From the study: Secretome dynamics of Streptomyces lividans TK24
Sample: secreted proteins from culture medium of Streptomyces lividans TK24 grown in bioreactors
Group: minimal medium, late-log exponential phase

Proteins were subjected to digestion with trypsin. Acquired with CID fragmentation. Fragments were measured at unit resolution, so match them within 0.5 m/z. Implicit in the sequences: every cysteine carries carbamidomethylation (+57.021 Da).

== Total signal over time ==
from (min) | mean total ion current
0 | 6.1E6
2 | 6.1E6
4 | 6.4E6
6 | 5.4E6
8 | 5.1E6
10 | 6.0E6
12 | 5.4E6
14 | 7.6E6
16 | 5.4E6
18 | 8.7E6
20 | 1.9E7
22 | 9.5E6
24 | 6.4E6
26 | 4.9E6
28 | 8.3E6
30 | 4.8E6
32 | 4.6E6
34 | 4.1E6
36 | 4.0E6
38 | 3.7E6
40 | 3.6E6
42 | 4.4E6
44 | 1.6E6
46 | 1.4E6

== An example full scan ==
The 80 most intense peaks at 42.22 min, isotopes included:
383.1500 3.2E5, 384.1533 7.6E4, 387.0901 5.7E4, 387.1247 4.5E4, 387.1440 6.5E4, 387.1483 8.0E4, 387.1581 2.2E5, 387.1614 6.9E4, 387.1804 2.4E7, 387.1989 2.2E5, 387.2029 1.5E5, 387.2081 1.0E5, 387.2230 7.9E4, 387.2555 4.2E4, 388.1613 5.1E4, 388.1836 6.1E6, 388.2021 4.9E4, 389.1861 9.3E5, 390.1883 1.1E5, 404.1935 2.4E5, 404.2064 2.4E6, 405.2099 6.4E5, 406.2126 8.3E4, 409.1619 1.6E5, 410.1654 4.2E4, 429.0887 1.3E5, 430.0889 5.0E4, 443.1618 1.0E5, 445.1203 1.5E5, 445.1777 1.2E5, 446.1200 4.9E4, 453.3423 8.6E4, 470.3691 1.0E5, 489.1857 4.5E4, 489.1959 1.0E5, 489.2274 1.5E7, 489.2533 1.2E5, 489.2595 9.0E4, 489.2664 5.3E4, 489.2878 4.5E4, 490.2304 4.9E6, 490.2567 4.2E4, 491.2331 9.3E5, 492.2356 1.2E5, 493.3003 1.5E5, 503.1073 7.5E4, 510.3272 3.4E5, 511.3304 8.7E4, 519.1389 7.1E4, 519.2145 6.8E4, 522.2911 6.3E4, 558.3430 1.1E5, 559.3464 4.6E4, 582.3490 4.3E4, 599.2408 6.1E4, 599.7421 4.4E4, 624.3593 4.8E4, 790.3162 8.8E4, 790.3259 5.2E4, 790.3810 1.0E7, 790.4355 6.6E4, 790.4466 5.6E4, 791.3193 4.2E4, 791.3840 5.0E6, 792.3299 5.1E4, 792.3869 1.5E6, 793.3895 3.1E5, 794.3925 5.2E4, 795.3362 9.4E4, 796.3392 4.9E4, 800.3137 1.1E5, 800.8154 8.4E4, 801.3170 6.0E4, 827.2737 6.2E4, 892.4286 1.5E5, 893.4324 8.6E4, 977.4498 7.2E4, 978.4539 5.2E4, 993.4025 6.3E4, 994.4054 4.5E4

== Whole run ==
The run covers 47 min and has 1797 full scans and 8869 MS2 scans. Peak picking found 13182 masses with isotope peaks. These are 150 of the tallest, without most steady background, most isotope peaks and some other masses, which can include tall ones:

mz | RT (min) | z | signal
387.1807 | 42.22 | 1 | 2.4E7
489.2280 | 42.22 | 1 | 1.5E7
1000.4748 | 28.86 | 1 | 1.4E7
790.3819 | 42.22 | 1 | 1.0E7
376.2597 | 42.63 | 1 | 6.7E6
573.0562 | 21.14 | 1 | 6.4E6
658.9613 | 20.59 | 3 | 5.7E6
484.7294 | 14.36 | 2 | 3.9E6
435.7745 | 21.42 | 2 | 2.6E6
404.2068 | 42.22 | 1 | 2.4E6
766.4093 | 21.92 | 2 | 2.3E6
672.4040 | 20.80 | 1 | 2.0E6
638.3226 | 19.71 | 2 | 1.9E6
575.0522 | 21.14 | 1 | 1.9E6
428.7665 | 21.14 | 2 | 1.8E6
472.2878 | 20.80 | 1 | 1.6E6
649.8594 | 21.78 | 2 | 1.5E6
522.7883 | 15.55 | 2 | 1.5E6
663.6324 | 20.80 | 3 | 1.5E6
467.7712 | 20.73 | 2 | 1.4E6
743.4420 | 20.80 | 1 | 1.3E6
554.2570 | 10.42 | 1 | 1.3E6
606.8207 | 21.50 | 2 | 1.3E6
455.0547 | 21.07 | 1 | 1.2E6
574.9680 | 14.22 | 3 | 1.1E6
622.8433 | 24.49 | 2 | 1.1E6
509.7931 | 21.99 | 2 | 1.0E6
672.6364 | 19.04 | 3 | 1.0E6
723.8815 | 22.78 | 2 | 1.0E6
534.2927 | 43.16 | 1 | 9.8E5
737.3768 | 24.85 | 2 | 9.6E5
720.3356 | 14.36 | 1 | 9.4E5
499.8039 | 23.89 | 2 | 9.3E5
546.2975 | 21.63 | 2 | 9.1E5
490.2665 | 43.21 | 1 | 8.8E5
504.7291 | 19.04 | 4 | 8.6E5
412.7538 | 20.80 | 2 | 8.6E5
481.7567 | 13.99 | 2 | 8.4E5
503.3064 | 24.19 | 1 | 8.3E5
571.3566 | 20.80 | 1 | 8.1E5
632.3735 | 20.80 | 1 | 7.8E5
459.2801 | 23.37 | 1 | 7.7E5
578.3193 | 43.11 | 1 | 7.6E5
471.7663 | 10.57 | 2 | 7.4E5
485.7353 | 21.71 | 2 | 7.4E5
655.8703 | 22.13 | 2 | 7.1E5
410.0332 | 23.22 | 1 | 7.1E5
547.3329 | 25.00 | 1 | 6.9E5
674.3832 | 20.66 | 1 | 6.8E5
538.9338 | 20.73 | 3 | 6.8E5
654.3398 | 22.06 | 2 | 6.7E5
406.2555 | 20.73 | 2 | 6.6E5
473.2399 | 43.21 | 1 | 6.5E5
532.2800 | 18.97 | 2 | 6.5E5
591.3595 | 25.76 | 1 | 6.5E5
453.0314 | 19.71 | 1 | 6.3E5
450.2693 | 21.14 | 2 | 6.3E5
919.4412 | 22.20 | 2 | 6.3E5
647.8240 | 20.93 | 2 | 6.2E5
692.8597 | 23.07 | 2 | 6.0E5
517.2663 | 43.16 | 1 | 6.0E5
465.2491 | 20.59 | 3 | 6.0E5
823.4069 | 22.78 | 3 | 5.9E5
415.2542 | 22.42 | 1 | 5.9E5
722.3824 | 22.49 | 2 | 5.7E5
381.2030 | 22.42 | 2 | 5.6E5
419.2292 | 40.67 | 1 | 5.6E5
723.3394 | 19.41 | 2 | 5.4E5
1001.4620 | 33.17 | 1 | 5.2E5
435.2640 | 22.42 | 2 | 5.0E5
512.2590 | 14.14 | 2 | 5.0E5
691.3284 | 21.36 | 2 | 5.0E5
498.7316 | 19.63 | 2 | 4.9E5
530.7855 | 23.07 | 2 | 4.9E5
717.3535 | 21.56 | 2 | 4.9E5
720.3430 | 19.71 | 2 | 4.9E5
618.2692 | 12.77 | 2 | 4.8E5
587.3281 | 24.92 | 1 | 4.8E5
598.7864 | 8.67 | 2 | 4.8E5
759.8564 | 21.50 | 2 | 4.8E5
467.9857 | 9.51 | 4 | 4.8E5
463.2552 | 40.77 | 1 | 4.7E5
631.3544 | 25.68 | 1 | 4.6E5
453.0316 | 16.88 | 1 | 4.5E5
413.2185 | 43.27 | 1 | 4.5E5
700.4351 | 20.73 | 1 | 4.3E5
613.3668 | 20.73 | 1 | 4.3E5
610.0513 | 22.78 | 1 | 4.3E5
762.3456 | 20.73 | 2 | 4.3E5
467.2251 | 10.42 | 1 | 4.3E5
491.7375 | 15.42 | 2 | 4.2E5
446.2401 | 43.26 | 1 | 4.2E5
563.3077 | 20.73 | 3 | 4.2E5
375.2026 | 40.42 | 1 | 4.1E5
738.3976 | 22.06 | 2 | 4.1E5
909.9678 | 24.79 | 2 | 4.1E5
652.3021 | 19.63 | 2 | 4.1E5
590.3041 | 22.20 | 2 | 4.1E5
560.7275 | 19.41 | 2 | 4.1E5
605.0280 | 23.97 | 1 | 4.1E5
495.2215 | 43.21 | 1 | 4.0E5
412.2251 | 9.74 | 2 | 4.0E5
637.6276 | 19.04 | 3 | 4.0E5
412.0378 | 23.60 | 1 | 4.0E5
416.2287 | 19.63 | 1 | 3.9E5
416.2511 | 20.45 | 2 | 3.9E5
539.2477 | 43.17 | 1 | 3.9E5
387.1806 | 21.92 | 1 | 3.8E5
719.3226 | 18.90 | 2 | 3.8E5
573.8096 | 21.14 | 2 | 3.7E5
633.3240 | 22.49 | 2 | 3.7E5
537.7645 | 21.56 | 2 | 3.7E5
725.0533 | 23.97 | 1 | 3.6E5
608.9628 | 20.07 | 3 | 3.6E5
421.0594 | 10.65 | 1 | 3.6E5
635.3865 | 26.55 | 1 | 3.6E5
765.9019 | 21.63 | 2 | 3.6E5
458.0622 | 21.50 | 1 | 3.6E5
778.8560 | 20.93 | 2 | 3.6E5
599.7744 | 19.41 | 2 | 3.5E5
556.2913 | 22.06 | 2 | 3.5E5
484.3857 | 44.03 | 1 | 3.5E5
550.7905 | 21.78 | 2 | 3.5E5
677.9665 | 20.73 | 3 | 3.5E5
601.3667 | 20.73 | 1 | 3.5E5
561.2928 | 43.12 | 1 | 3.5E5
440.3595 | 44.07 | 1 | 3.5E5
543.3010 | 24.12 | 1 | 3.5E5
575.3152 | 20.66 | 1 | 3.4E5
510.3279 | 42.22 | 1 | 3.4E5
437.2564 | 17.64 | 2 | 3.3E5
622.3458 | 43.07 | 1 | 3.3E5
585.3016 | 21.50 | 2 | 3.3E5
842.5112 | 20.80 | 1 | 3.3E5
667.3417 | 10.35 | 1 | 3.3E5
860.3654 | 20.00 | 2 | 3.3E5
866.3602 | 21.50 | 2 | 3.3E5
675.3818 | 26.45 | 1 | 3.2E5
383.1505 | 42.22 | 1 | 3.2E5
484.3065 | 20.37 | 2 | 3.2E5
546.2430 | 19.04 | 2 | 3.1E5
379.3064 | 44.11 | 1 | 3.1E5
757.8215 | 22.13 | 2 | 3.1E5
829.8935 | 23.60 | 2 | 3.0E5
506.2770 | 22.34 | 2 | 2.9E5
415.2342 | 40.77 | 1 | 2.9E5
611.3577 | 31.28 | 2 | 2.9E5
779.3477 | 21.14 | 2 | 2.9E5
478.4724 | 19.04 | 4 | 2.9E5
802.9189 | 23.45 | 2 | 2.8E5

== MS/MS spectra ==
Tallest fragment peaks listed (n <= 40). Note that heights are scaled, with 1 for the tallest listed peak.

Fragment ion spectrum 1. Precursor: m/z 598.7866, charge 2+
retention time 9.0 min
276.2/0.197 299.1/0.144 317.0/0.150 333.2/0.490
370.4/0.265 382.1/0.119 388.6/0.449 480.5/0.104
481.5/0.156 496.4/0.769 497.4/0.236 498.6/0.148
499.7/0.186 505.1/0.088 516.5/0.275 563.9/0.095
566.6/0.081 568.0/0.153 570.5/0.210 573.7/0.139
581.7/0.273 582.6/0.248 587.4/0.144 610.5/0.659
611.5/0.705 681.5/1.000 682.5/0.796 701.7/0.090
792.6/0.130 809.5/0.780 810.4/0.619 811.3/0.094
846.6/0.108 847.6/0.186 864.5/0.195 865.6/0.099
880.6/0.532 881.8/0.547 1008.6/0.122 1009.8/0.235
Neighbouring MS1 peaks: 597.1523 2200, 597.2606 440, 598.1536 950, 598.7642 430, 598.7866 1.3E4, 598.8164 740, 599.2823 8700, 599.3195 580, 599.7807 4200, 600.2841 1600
Fragment matches:
mz,ion
276.2,y2 +TR
333.2,y3 +G
496.4,y4 +Y
610.5,y5 +N
681.5,y6 +A
809.5,y7 +Q
880.6,y8 +A
1008.6,y9 +Q
505.1,y9^2
587.4,b6
864.5,b8 +NY
792.6,y7-NH3
370.4,b4-H2O
570.5,b6-NH3
846.6,b8-H2O
847.6,b8-NH3
497.4,y4 M+1
865.6,b8 M+1
Best candidate: TSQAQANYGTR - near certain

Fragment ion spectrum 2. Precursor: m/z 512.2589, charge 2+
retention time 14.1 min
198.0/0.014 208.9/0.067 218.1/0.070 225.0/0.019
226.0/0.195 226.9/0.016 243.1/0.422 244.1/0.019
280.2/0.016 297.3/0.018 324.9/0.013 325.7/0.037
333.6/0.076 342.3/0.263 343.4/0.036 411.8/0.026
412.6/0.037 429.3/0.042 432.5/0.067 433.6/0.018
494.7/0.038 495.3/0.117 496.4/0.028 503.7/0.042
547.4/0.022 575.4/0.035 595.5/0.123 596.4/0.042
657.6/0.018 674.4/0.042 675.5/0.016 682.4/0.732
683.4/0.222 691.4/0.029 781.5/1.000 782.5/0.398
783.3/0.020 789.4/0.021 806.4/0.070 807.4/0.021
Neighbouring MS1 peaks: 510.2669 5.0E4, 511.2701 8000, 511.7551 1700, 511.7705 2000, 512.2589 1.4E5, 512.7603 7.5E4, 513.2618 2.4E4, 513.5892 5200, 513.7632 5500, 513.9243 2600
Fragment matches:
mz,ion
218.1,y2 +AK
432.5,y4 +VD
595.5,y5 +Y
682.4,y6 +S
781.5,y7 +V
243.1,b2 +NQ
342.3,b3 +V
429.3,b4 +S
691.4,b6 +YV
806.4,b7 +D
226.0,b2-NH3
575.4,b5-NH3
674.4,b6-NH3
789.4,b7-NH3
433.6,y4 M+1
596.4,y5 M+1
675.5,b6-NH3 M+1
683.4,y6 M+1
782.5,y7 M+1
807.4,b7 M+1
Best candidate: NQVSYVDAK - near certain

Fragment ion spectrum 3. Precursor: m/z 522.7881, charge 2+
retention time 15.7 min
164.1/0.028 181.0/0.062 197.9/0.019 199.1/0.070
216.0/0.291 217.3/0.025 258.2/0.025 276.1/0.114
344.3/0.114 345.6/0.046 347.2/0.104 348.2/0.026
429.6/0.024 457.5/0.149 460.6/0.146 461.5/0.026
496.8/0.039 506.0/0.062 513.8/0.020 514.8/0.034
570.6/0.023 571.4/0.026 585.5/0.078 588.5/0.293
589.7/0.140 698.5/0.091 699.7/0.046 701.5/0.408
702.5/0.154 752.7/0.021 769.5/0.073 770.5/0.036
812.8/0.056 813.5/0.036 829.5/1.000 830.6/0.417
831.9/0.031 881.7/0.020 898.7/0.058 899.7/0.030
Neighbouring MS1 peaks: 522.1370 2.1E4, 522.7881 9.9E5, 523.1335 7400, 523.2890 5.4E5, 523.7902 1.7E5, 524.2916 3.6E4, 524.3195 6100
Fragment matches:
mz,ion
276.1,y2 +EK
347.2,y3 +A
460.6,y4 +I
588.5,y5 +Q
701.5,y6 +I
829.5,y7 +Q
216.0,b2 +SQ
344.3,b3 +Q
457.5,b4 +I
585.5,b5 +Q
698.5,b6 +I
769.5,b7 +A
898.7,b8 +E
258.2,y2-H2O
570.6,y5-H2O
571.4,y5-NH3
199.1,b2-NH3
881.7,b8-NH3
461.5,y4 M+1
699.7,b6 M+1
702.5,y6 M+1
770.5,b7 M+1
830.6,y7 M+1
899.7,b8 M+1
Best candidate: SQQIQIAEK - near certain

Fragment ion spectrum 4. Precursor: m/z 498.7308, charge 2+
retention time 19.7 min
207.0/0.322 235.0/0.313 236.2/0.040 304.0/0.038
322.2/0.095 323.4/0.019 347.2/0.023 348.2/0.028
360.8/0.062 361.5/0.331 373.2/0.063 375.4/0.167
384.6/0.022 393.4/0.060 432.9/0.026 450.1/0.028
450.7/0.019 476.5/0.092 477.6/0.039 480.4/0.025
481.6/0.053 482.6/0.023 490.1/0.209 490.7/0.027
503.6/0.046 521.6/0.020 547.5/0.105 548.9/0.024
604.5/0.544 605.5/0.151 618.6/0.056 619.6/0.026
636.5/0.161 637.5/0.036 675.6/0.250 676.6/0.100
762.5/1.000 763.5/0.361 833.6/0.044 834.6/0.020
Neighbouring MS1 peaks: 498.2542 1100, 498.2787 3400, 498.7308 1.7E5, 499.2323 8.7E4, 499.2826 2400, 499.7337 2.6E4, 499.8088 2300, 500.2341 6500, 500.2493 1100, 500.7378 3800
Fragment matches:
mz,ion
361.5,y2 +WR
476.5,y3 +D
547.5,y4 +A
604.5,y5 +G
675.6,y6 +A
762.5,y7 +S
833.6,y8 +A
322.2,b3 +YAS
393.4,b4 +A
521.6,b6 +GA
636.5,b7 +D
375.4,b4-H2O
503.6,b6-H2O
618.6,b7-H2O
207.0,a2
490.1,precursor-H2O^2
477.6,y3 M+1
605.5,y5 M+1
619.6,b7-H2O M+1
637.5,b7 M+1
676.6,y6 M+1
763.5,y7 M+1
834.6,y8 M+1
Best candidate: YASAGADWR - near certain

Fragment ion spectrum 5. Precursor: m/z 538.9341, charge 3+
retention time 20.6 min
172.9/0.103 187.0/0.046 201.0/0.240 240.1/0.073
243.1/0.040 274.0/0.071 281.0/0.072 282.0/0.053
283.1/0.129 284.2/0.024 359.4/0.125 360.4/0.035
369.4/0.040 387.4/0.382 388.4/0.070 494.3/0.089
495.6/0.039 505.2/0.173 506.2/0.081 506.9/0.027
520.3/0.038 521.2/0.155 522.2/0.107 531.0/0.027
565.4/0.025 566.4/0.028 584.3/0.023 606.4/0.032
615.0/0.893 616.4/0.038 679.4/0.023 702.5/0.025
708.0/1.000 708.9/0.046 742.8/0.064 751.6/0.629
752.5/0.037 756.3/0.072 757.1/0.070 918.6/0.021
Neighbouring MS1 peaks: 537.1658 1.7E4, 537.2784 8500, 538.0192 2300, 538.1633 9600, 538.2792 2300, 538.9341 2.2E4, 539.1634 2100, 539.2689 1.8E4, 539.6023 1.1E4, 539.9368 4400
Fragment matches:
mz,ion
494.3,y4
565.4,y5 +A
283.1,y5^2
702.5,y6 +H
918.6,y8 +TD
531.0,y10^2 +AA
566.4,y11^2 +A
615.0,y12^2 +P
708.0,y14^2 +GE
751.6,y15^2 +S
201.0,b2 +IS
387.4,b4 +GE
388.4,b4 M+1
Best candidate: ISGEPAAATDHAFTAR - near certain

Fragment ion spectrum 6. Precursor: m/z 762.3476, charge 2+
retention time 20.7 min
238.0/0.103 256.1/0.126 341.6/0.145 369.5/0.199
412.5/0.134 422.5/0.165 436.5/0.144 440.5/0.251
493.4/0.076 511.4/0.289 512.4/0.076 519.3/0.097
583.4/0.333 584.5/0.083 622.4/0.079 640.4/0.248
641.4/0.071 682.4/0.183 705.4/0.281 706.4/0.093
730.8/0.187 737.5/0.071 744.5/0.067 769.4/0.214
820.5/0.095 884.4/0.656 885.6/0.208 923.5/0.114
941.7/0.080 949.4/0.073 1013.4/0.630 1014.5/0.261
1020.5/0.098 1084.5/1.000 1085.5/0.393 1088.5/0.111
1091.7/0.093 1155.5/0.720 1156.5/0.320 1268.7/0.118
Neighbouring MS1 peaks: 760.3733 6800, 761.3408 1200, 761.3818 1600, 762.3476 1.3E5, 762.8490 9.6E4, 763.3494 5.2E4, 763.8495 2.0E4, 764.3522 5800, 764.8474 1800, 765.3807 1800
Fragment matches:
mz,ion
436.5,y3 +CTR
583.4,y4 +M[Oxidation]
682.4,y5 +V
769.4,y6 +S
884.4,y7 +D
1013.4,y8 +E
1084.5,y9 +A
1155.5,y10 +A
1268.7,y11 +L
256.1,b3 +PSA
369.5,b4 +L
440.5,b5 +A
511.4,b6 +A
640.4,b7 +E
941.7,b10 +DSV
1088.5,b11 +M[Oxidation]
238.0,b3-H2O
422.5,b5-H2O
493.4,b6-H2O
622.4,b7-H2O
737.5,b8-H2O
923.5,b10-H2O
412.5,a5
512.4,b6 M+1
584.5,y4 M+1
641.4,b7 M+1
1014.5,y8 M+1
1085.5,y9 M+1
1156.5,y10 M+1
Best candidate: PSALAAEDSVM[Oxidation]CTR - near certain

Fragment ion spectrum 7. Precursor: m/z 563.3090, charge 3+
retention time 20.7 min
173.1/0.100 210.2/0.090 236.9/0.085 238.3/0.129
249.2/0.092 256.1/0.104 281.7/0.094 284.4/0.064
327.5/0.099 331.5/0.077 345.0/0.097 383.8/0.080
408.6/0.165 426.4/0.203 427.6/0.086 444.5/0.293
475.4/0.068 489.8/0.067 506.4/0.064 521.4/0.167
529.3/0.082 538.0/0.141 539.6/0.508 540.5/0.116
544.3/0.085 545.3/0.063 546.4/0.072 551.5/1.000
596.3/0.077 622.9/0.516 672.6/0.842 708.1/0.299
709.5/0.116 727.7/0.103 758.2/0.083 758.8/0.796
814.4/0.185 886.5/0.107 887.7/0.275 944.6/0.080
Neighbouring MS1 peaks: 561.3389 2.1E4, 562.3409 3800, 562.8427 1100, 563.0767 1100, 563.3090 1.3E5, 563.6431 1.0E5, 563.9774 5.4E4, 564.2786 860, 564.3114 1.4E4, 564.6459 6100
Fragment matches:
mz,ion
331.5,y2 +RR
538.0,y10^2
622.9,y12^2 +IG
672.6,y13^2 +V
708.1,y14^2 +A
758.8,y15^2 +T
539.6,y16^3 +T
173.1,b2 +AT
814.4,b9
256.1,b3-H2O
426.4,b5-H2O
596.3,b7-H2O
709.5,b8-H2O
Best candidate: ATTAVIGLSGTQGAERR - near certain

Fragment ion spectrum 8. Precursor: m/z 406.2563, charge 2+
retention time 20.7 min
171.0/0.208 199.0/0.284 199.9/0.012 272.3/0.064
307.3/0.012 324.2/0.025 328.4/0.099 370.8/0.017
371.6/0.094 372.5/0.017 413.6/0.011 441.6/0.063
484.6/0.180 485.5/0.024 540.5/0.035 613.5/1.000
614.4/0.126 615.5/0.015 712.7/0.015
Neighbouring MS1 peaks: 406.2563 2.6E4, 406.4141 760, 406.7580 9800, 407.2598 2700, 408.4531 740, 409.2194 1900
Fragment matches:
mz,ion
272.3,y2 +PR
371.6,y3 +V
484.6,y4 +L
613.5,y5 +E
199.0,b2 +VV
328.4,b3 +E
441.6,b4 +L
540.5,b5 +V
372.5,y3 M+1
485.5,y4 M+1
614.4,y5 M+1
Best candidate: VVELVPR - likely / VVEIVPR - long shot
The I/L forms fit the peaks equally well.

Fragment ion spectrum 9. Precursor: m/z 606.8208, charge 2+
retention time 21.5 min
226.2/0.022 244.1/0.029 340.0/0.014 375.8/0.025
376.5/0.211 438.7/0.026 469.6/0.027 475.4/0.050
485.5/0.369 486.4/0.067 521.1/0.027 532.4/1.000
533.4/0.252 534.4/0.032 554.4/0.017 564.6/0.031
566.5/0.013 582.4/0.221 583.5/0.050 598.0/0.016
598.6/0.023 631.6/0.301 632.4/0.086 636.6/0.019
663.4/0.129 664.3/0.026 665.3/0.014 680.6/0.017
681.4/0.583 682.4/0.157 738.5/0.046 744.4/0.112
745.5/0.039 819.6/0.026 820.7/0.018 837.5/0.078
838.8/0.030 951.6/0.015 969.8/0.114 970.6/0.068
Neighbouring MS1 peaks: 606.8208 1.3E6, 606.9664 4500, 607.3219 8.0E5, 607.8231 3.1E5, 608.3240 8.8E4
Fragment matches:
mz,ion
376.5,y3 +NSR
475.4,y4 +V
532.4,y5 +G
631.6,y6 +V
744.4,y7 +L
969.8,y9 +PQ
485.5,y9^2
521.1,y10^2 +A
244.1,b3 +DGA
582.4,b6 +PQL
681.4,b7 +V
738.5,b8 +G
837.5,b9 +V
226.2,b3-H2O
663.4,b7-H2O
819.6,b9-H2O
533.4,y5 M+1
583.5,b6 M+1
632.4,y6 M+1
682.4,b7 M+1
745.5,y7 M+1
820.7,b9-H2O M+1
970.6,y9 M+1
Best candidate: DGAPQLVGVNSR - near certain

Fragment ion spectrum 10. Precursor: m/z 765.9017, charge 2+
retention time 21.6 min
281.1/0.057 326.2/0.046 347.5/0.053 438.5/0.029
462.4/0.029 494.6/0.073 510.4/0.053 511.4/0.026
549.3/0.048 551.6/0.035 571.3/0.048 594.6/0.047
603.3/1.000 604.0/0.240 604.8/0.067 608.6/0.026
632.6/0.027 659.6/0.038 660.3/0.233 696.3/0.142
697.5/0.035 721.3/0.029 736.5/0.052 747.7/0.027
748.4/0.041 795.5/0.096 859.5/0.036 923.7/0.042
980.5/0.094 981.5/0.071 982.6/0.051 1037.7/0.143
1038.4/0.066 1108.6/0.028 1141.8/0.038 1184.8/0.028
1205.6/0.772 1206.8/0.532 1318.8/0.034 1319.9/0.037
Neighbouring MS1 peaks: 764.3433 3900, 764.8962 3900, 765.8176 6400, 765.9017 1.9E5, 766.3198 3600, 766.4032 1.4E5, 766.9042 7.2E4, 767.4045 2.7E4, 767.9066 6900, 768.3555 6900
Fragment matches:
mz,ion
462.4,y4
549.3,y5 +S
696.3,y6 +M[Oxidation]
795.5,y7 +V
923.7,y8 +Q
980.5,y9 +G
1037.7,y10 +G
1108.6,y11 +A
1205.6,y12 +P
603.3,y12^2
1318.8,y13 +I
660.3,y13^2
326.2,b3 +VII
494.6,b5 +PA
551.6,b6 +G
608.6,b7 +G
736.5,b8 +Q
1184.8,b12
697.5,y6 M+1
981.5,y9 M+1
1206.8,y12 M+1
Best candidate: VIIPAGGQVM[Oxidation]SDTAR - near certain

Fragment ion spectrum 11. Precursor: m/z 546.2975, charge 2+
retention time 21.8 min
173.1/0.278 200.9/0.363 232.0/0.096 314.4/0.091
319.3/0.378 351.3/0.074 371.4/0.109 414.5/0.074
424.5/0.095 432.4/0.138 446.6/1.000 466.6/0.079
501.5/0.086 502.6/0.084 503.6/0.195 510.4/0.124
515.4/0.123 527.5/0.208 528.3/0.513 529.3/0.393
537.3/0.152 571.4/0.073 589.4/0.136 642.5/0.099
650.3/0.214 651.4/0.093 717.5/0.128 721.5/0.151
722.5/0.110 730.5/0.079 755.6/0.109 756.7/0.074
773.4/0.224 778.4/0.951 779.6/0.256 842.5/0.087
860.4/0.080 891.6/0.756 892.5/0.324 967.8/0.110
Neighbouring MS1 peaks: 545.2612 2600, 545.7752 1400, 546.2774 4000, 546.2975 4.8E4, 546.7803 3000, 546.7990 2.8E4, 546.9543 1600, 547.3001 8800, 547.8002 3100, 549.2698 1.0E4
Fragment matches:
mz,ion
232.0,y2 +GR
319.3,y3 +S
432.4,y4 +L
503.6,y5 +A
650.3,y6 +M[Oxidation]
721.5,y7 +A
778.4,y8 +G
891.6,y9 +L
446.6,y9^2
314.4,b3 +TVL
371.4,b4 +G
589.4,b6 +AM[Oxidation]
773.4,b8 +AL
860.4,b9 +S
424.5,b5-H2O
571.4,b6-H2O
642.5,b7-H2O
755.6,b8-H2O
842.5,b9-H2O
173.1,a2
537.3,precursor-H2O^2
651.4,y6 M+1
892.5,y9 M+1
Best candidate: TVLGAM[Oxidation]ALSGR - near certain

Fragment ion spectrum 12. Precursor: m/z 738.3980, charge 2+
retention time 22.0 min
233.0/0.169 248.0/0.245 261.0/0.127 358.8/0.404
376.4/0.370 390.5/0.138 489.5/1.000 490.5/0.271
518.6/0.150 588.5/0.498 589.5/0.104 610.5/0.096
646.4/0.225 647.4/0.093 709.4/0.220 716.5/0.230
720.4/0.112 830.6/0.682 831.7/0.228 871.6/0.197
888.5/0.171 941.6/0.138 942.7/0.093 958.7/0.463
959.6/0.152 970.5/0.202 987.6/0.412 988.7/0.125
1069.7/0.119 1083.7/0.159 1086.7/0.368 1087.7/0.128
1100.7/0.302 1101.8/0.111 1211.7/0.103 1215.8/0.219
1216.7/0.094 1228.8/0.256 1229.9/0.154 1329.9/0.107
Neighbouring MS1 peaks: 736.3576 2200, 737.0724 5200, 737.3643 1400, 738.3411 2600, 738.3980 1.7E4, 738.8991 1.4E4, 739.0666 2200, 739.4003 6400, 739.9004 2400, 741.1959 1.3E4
Fragment matches:
mz,ion
376.4,y3 +QTK
489.5,y4 +L
588.5,y5 +V
716.5,y6 +Q
358.8,y6^2
830.6,y7 +N
958.7,y8 +Q
1086.7,y9 +Q
1215.8,y10 +E
390.5,b3 +FLE
646.4,b5 +QQ
888.5,b7 +NQ
987.6,b8 +V
1100.7,b9 +L
1228.8,b10 +Q
1329.9,b11 +T
941.6,y8-NH3
1069.7,y9-NH3
970.5,b8-NH3
1083.7,b9-NH3
1211.7,b10-NH3
490.5,y4 M+1
589.5,y5 M+1
647.4,b5 M+1
831.7,y7 M+1
942.7,y8-NH3 M+1
959.6,y8 M+1
988.7,b8 M+1
1087.7,y9 M+1
1101.8,b9 M+1
1216.7,y10 M+1
1229.9,b10 M+1
Best candidate: FLEQQNQVLQTK - near certain

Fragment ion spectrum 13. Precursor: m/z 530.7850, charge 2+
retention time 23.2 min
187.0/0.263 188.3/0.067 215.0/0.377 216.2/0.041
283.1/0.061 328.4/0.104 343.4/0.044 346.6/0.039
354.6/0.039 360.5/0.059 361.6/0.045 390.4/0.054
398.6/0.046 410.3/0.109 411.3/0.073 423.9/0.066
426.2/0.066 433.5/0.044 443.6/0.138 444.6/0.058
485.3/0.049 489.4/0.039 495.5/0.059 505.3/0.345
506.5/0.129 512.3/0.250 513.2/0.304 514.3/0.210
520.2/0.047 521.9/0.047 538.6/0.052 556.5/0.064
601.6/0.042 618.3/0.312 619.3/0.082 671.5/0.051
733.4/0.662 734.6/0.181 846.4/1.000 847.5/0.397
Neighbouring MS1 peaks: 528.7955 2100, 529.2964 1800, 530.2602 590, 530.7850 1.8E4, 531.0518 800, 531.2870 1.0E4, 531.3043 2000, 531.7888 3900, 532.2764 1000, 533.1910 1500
Fragment matches:
mz,ion
390.4,y3 +NTR
505.3,y4 +D
618.3,y5 +I
733.4,y6 +D
846.4,y7 +L
423.9,y7^2
215.0,b2 +TL
328.4,b3 +L
443.6,b4 +D
556.5,b5 +I
671.5,b6 +D
187.0,a2
521.9,precursor-H2O^2
506.5,y4 M+1
619.3,y5 M+1
734.6,y6 M+1
847.5,y7 M+1
Best candidate: TLLDIDNTR - near certain

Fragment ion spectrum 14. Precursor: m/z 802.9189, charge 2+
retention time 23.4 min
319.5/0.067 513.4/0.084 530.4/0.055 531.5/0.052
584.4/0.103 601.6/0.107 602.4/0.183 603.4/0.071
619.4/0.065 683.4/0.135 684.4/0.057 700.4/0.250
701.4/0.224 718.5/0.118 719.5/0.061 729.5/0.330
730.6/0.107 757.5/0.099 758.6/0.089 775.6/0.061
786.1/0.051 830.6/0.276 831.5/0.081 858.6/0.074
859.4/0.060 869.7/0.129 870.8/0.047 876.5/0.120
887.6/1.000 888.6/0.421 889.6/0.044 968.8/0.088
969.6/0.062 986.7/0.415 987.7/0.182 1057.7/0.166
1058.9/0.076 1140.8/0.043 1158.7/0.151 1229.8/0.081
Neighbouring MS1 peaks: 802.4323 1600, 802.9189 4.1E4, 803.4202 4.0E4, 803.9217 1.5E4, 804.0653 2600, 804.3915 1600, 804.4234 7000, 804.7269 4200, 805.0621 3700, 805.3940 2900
Fragment matches:
mz,ion
319.5,y3 +TAK
729.5,y7
830.6,y8 +T
887.6,y9 +G
986.7,y10 +V
1057.7,y11 +A
1158.7,y12 +T
1229.8,y13 +A
619.4,b7
718.5,b8 +V
775.6,b9 +G
876.5,b10 +T
869.7,y9-H2O
1140.8,y12-H2O
530.4,b6-H2O
602.4,b7-NH3
700.4,b8-H2O
757.5,b9-H2O
858.6,b10-H2O
859.4,b10-NH3
603.4,b7-NH3 M+1
719.5,b8 M+1
730.6,y7 M+1
831.5,y8 M+1
870.8,y9-H2O M+1
888.6,y9 M+1
987.7,y10 M+1
1058.9,y11 M+1
Best candidate: NGGFATAVGTPDVVTAK - near certain

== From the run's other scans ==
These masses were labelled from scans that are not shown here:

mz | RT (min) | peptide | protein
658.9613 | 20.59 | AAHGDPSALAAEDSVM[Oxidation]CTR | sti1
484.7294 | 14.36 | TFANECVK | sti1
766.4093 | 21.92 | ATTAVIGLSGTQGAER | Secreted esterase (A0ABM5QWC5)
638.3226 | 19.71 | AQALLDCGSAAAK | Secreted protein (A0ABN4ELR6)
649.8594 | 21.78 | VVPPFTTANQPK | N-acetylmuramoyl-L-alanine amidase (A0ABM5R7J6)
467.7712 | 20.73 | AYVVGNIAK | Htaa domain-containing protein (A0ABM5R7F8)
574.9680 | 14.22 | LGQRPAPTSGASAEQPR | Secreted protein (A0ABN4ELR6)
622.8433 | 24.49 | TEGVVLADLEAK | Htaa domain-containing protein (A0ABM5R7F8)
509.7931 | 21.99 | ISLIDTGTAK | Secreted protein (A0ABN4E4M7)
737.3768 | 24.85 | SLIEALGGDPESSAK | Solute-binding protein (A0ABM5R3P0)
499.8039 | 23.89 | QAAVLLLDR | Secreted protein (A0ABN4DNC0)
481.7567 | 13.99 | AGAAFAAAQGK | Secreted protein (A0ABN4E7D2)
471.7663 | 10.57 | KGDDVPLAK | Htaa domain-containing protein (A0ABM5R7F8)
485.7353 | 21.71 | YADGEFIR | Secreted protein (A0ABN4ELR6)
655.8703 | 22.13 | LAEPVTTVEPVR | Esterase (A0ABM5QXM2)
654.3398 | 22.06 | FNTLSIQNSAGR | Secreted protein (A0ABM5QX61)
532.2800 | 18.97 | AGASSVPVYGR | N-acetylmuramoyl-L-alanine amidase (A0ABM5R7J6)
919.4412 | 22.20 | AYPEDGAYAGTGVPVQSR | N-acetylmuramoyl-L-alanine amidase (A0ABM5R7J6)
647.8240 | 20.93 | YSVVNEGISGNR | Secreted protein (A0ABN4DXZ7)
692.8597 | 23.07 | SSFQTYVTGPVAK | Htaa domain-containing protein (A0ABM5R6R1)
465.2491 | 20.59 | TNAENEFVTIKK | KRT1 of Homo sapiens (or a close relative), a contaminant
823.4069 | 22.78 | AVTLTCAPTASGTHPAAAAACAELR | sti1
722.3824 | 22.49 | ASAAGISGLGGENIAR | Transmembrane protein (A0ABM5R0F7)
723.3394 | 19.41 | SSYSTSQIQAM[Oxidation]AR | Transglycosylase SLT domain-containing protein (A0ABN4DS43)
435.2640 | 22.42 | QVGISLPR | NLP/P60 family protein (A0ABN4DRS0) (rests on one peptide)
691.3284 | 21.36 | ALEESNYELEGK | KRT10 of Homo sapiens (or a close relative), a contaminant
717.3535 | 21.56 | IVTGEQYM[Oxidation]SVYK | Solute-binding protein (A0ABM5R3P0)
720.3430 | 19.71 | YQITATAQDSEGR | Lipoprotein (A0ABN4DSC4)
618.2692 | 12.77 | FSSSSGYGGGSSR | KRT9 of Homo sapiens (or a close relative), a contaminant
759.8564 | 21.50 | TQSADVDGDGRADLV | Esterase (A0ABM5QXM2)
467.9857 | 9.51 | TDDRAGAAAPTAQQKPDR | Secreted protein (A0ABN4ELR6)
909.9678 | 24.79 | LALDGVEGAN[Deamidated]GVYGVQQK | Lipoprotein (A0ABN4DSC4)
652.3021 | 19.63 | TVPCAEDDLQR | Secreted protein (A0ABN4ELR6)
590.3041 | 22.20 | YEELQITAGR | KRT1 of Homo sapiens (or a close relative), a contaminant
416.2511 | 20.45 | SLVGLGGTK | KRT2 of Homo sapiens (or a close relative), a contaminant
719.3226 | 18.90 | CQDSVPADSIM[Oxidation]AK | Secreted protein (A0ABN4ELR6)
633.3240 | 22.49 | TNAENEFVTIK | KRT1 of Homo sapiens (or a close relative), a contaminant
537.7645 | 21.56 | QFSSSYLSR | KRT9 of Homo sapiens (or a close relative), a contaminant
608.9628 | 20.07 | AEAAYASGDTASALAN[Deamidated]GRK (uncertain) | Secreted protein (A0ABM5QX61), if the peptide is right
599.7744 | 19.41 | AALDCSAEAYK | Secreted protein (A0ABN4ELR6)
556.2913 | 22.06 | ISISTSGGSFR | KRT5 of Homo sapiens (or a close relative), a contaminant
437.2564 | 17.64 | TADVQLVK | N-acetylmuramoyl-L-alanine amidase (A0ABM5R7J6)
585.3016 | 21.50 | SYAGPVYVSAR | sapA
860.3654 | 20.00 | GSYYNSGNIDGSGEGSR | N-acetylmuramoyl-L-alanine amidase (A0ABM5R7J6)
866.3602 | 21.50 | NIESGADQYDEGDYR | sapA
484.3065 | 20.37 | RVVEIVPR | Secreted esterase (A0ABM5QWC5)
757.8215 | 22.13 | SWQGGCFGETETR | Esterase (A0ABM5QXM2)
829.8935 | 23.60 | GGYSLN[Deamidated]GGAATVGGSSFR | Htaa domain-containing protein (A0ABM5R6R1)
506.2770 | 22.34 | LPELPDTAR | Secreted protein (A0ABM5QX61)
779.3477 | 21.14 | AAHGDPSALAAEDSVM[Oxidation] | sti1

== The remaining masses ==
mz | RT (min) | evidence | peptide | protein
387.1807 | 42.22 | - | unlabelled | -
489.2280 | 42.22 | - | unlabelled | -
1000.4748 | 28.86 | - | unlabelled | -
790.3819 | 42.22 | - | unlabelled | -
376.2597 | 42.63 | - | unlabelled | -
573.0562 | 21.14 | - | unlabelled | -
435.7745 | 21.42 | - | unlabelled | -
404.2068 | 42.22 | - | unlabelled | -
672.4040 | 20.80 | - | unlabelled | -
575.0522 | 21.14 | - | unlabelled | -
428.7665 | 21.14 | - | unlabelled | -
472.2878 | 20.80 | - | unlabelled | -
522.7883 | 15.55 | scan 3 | SQQIQIAEK | Secreted protein (A0ABM5R4L6)
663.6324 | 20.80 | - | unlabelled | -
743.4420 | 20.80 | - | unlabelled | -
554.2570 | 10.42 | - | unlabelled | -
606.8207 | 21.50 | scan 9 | DGAPQLVGVNSR | Hydrolase (A0ABN4DRY3)
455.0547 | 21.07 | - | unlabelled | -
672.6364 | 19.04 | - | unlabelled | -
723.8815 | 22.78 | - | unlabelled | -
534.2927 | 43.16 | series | likely a PEG-type polymer or detergent, one of a series with steps of C2H4O | -
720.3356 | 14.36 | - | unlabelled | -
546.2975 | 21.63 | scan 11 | TVLGAM[Oxidation]ALSGR | Secreted protein (A0ABM5QX61)
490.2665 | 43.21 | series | likely a PEG-type polymer or detergent, one of a series with steps of C2H4O | -
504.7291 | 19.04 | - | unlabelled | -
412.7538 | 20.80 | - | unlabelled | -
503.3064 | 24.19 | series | likely a PEG-type polymer or detergent, one of a series with steps of C2H4O | -
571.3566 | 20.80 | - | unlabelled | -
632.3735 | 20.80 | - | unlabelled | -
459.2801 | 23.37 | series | likely a PEG-type polymer or detergent, one of a series with steps of C2H4O | -
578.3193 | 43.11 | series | likely a PEG-type polymer or detergent, one of a series with steps of C2H4O | -
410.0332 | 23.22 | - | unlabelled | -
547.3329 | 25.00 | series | likely a PEG-type polymer or detergent, one of a series with steps of C2H4O | -
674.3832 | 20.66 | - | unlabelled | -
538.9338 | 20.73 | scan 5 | ISGEPAAATDHAFTAR | Esterase (A0ABM5QXM2)
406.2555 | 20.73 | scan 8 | VVELVPR (I or L uncertain) | Secreted esterase (A0ABM5R5E8)
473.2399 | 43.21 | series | likely a PEG-type polymer or detergent, one of a series with steps of C2H4O | -
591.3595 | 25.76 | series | likely a PEG-type polymer or detergent, one of a series with steps of C2H4O | -
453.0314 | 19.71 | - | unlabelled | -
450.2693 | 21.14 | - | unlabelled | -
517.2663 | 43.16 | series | likely a PEG-type polymer or detergent, one of a series with steps of C2H4O | -
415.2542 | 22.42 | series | likely a PEG-type polymer or detergent, one of a series with steps of C2H4O | -
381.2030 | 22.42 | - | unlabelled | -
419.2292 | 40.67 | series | likely a PEG-type polymer or detergent, one of a series with steps of C2H4O | -
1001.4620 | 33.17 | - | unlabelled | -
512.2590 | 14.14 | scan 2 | NQVSYVDAK | Lipoprotein (A0ABN4DSC4)
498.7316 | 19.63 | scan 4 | YASAGADWR | Transglycosylase SLT domain-containing protein (A0ABN4DS43)
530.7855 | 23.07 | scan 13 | TLLDIDNTR | KRT9 of Homo sapiens (or a close relative), a contaminant
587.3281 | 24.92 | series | likely a PEG-type polymer or detergent, one of a series with steps of C2H4O | -
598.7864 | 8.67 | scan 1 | TSQAQANYGTR | Secreted protein (A0ABN4E7D2)
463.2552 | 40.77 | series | likely a PEG-type polymer or detergent, one of a series with steps of C2H4O | -
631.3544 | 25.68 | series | likely a PEG-type polymer or detergent, one of a series with steps of C2H4O | -
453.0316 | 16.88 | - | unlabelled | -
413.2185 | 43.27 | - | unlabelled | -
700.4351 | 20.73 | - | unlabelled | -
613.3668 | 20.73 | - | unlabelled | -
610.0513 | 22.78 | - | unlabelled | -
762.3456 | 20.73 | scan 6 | PSALAAEDSVM[Oxidation]CTR | sti1
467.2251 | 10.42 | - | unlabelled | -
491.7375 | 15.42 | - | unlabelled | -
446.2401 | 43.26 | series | likely a PEG-type polymer or detergent, one of a series with steps of C2H4O | -
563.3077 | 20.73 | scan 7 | ATTAVIGLSGTQGAERR | Secreted esterase (A0ABM5QWC5)
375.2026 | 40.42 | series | likely a PEG-type polymer or detergent, one of a series with steps of C2H4O | -
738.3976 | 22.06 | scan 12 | FLEQQNQVLQTK | KRT1 of Homo sapiens (or a close relative), a contaminant
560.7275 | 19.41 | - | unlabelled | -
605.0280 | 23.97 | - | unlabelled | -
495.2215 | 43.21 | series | likely a PEG-type polymer or detergent, one of a series with steps of C2H4O | -
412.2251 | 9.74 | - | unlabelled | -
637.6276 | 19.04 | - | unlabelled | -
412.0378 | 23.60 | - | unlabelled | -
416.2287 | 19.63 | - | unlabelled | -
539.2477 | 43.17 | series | likely a PEG-type polymer or detergent, one of a series with steps of C2H4O | -
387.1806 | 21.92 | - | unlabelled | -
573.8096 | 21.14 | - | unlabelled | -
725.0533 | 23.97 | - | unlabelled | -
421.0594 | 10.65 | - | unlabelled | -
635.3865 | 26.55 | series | likely a PEG-type polymer or detergent, one of a series with steps of C2H4O | -
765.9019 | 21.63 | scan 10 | VIIPAGGQVM[Oxidation]SDTAR | Secreted protein (A0ABN4DXZ7)
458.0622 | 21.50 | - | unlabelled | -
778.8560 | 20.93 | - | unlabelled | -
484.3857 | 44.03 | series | likely a PEG-type polymer or detergent, one of a series with steps of C2H4O | -
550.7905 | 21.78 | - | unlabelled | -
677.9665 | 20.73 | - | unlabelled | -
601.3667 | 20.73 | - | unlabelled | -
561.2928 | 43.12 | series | likely a PEG-type polymer or detergent, one of a series with steps of C2H4O | -
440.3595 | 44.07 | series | likely a PEG-type polymer or detergent, one of a series with steps of C2H4O | -
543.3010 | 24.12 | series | likely a PEG-type polymer or detergent, one of a series with steps of C2H4O | -
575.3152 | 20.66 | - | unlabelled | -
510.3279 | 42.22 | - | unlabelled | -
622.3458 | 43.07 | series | likely a PEG-type polymer or detergent, one of a series with steps of C2H4O | -
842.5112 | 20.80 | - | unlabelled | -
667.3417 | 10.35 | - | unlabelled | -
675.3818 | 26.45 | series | likely a PEG-type polymer or detergent, one of a series with steps of C2H4O | -
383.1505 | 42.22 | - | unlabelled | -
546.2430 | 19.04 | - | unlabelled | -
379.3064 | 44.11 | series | likely a PEG-type polymer or detergent, one of a series with steps of C2H4O | -
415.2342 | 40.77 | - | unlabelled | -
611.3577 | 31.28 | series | likely a PEG-type polymer or detergent, one of a series with steps of C2H4O | -
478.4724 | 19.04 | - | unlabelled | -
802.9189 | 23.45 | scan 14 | NGGFATAVGTPDVVTAK | N-acetylmuramoyl-L-alanine amidase (A0ABM5R7J6)

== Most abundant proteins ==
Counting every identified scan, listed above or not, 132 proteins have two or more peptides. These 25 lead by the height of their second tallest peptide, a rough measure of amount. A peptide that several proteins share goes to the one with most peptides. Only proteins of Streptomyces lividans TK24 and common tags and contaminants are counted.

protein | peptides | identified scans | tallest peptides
Protease inhibitor (sti1, P61153) | 16 | 38 | 5.7E6 3.9E6 5.9E5
Secreted protein (SLIV_36430, A0ABN4ELR6) | 20 | 48 | 1.9E6 1.1E6 7.4E5
Htaa domain-containing protein (SLIV_26370, A0ABM5R7F8) | 12 | 25 | 1.4E6 1.1E6 7.4E5
Keratin, type II cytoskeletal 1 (KRT1, P04264, Homo sapiens), a common contaminant | 24 | 43 | 2.0E6 9.0E5 6.0E5
Esterase (SLIV_07595, A0ABM5QXM2) | 14 | 22 | 7.1E5 6.8E5 4.8E5
Secreted protein (SLIV_07145, A0ABM5QX61) | 24 | 37 | 9.1E5 6.7E5 4.3E5
N-acetylmuramoyl-L-alanine amidase (SLIV_27125, A0ABM5R7J6) | 15 | 38 | 1.5E6 6.5E5 6.3E5
Keratin, type I cytoskeletal 9 (KRT9, P35527, Homo sapiens), a common contaminant | 17 | 32 | 1.2E6 5.2E5 4.9E5
Lipoprotein (SLIV_13700, A0ABN4DSC4) | 14 | 29 | 5.0E5 4.9E5 4.1E5
Solute-binding protein (SLIV_19965, A0ABM5R3P0) | 13 | 25 | 9.6E5 4.9E5 2.4E5
Transglycosylase SLT domain-containing protein (SLIV_13240, A0ABN4DS43) | 10 | 16 | 5.4E5 4.9E5 1.6E5
Secreted protein (SLIV_27025, A0ABN4E7D2) | 4 | 11 | 8.4E5 4.8E5 4.4E4
Secreted esterase (SLIV_05470, A0ABM5QWC5) | 5 | 15 | 2.3E6 4.2E5 3.2E5
Secreted protein (SLIV_23230, A0ABN4DXZ7) | 9 | 19 | 6.2E5 3.6E5 1.2E5
Spore-associated protein A (sapA, A0ABN4EFK4) | 3 | 4 | 3.3E5 3.3E5 1.6E5
Htaa domain-containing protein (SLIV_26365, A0ABM5R6R1) | 7 | 24 | 6.0E5 3.0E5 2.4E5
Secreted esterase (SLIV_22430, A0ABM5R5E8) | 14 | 31 | 6.6E5 2.6E5 2.3E5
Keratin, type I cytoskeletal 10 (KRT10, P13645, Homo sapiens), a common contaminant | 20 | 30 | 5.0E5 2.3E5 2.3E5
Esterase (SLIV_07140, A0ABN4DRQ2) | 8 | 12 | 2.5E5 2.3E5 1.6E5
Secreted protein (SLIV_35580, A0ABN4E4M7) | 16 | 25 | 1.0E6 2.1E5 1.6E5
Hydrolase (SLIV_07590, A0ABN4DRY3) | 8 | 14 | 1.3E6 1.9E5 1.3E5
Keratin, type II cytoskeletal 2 epidermal (KRT2, P35908, Homo sapiens), a common contaminant | 15 | 28 | 3.9E5 1.8E5 1.5E5
Trypsin (P00761, Sus scrofa), a common contaminant | 3 | 8 | 6.5E6 1.8E5 3.0E4
NlpC/P60 domain-containing protein (SLIV_14975, A0ABM5R148) | 12 | 14 | 1.5E5 1.5E5 3.8E4
Carbohydrate-binding/sugar hydrolysis domain-containing protein (SLIV_06340, A0ABM5QWX7) | 5 | 5 | 1.8E5 1.5E5 8.9E4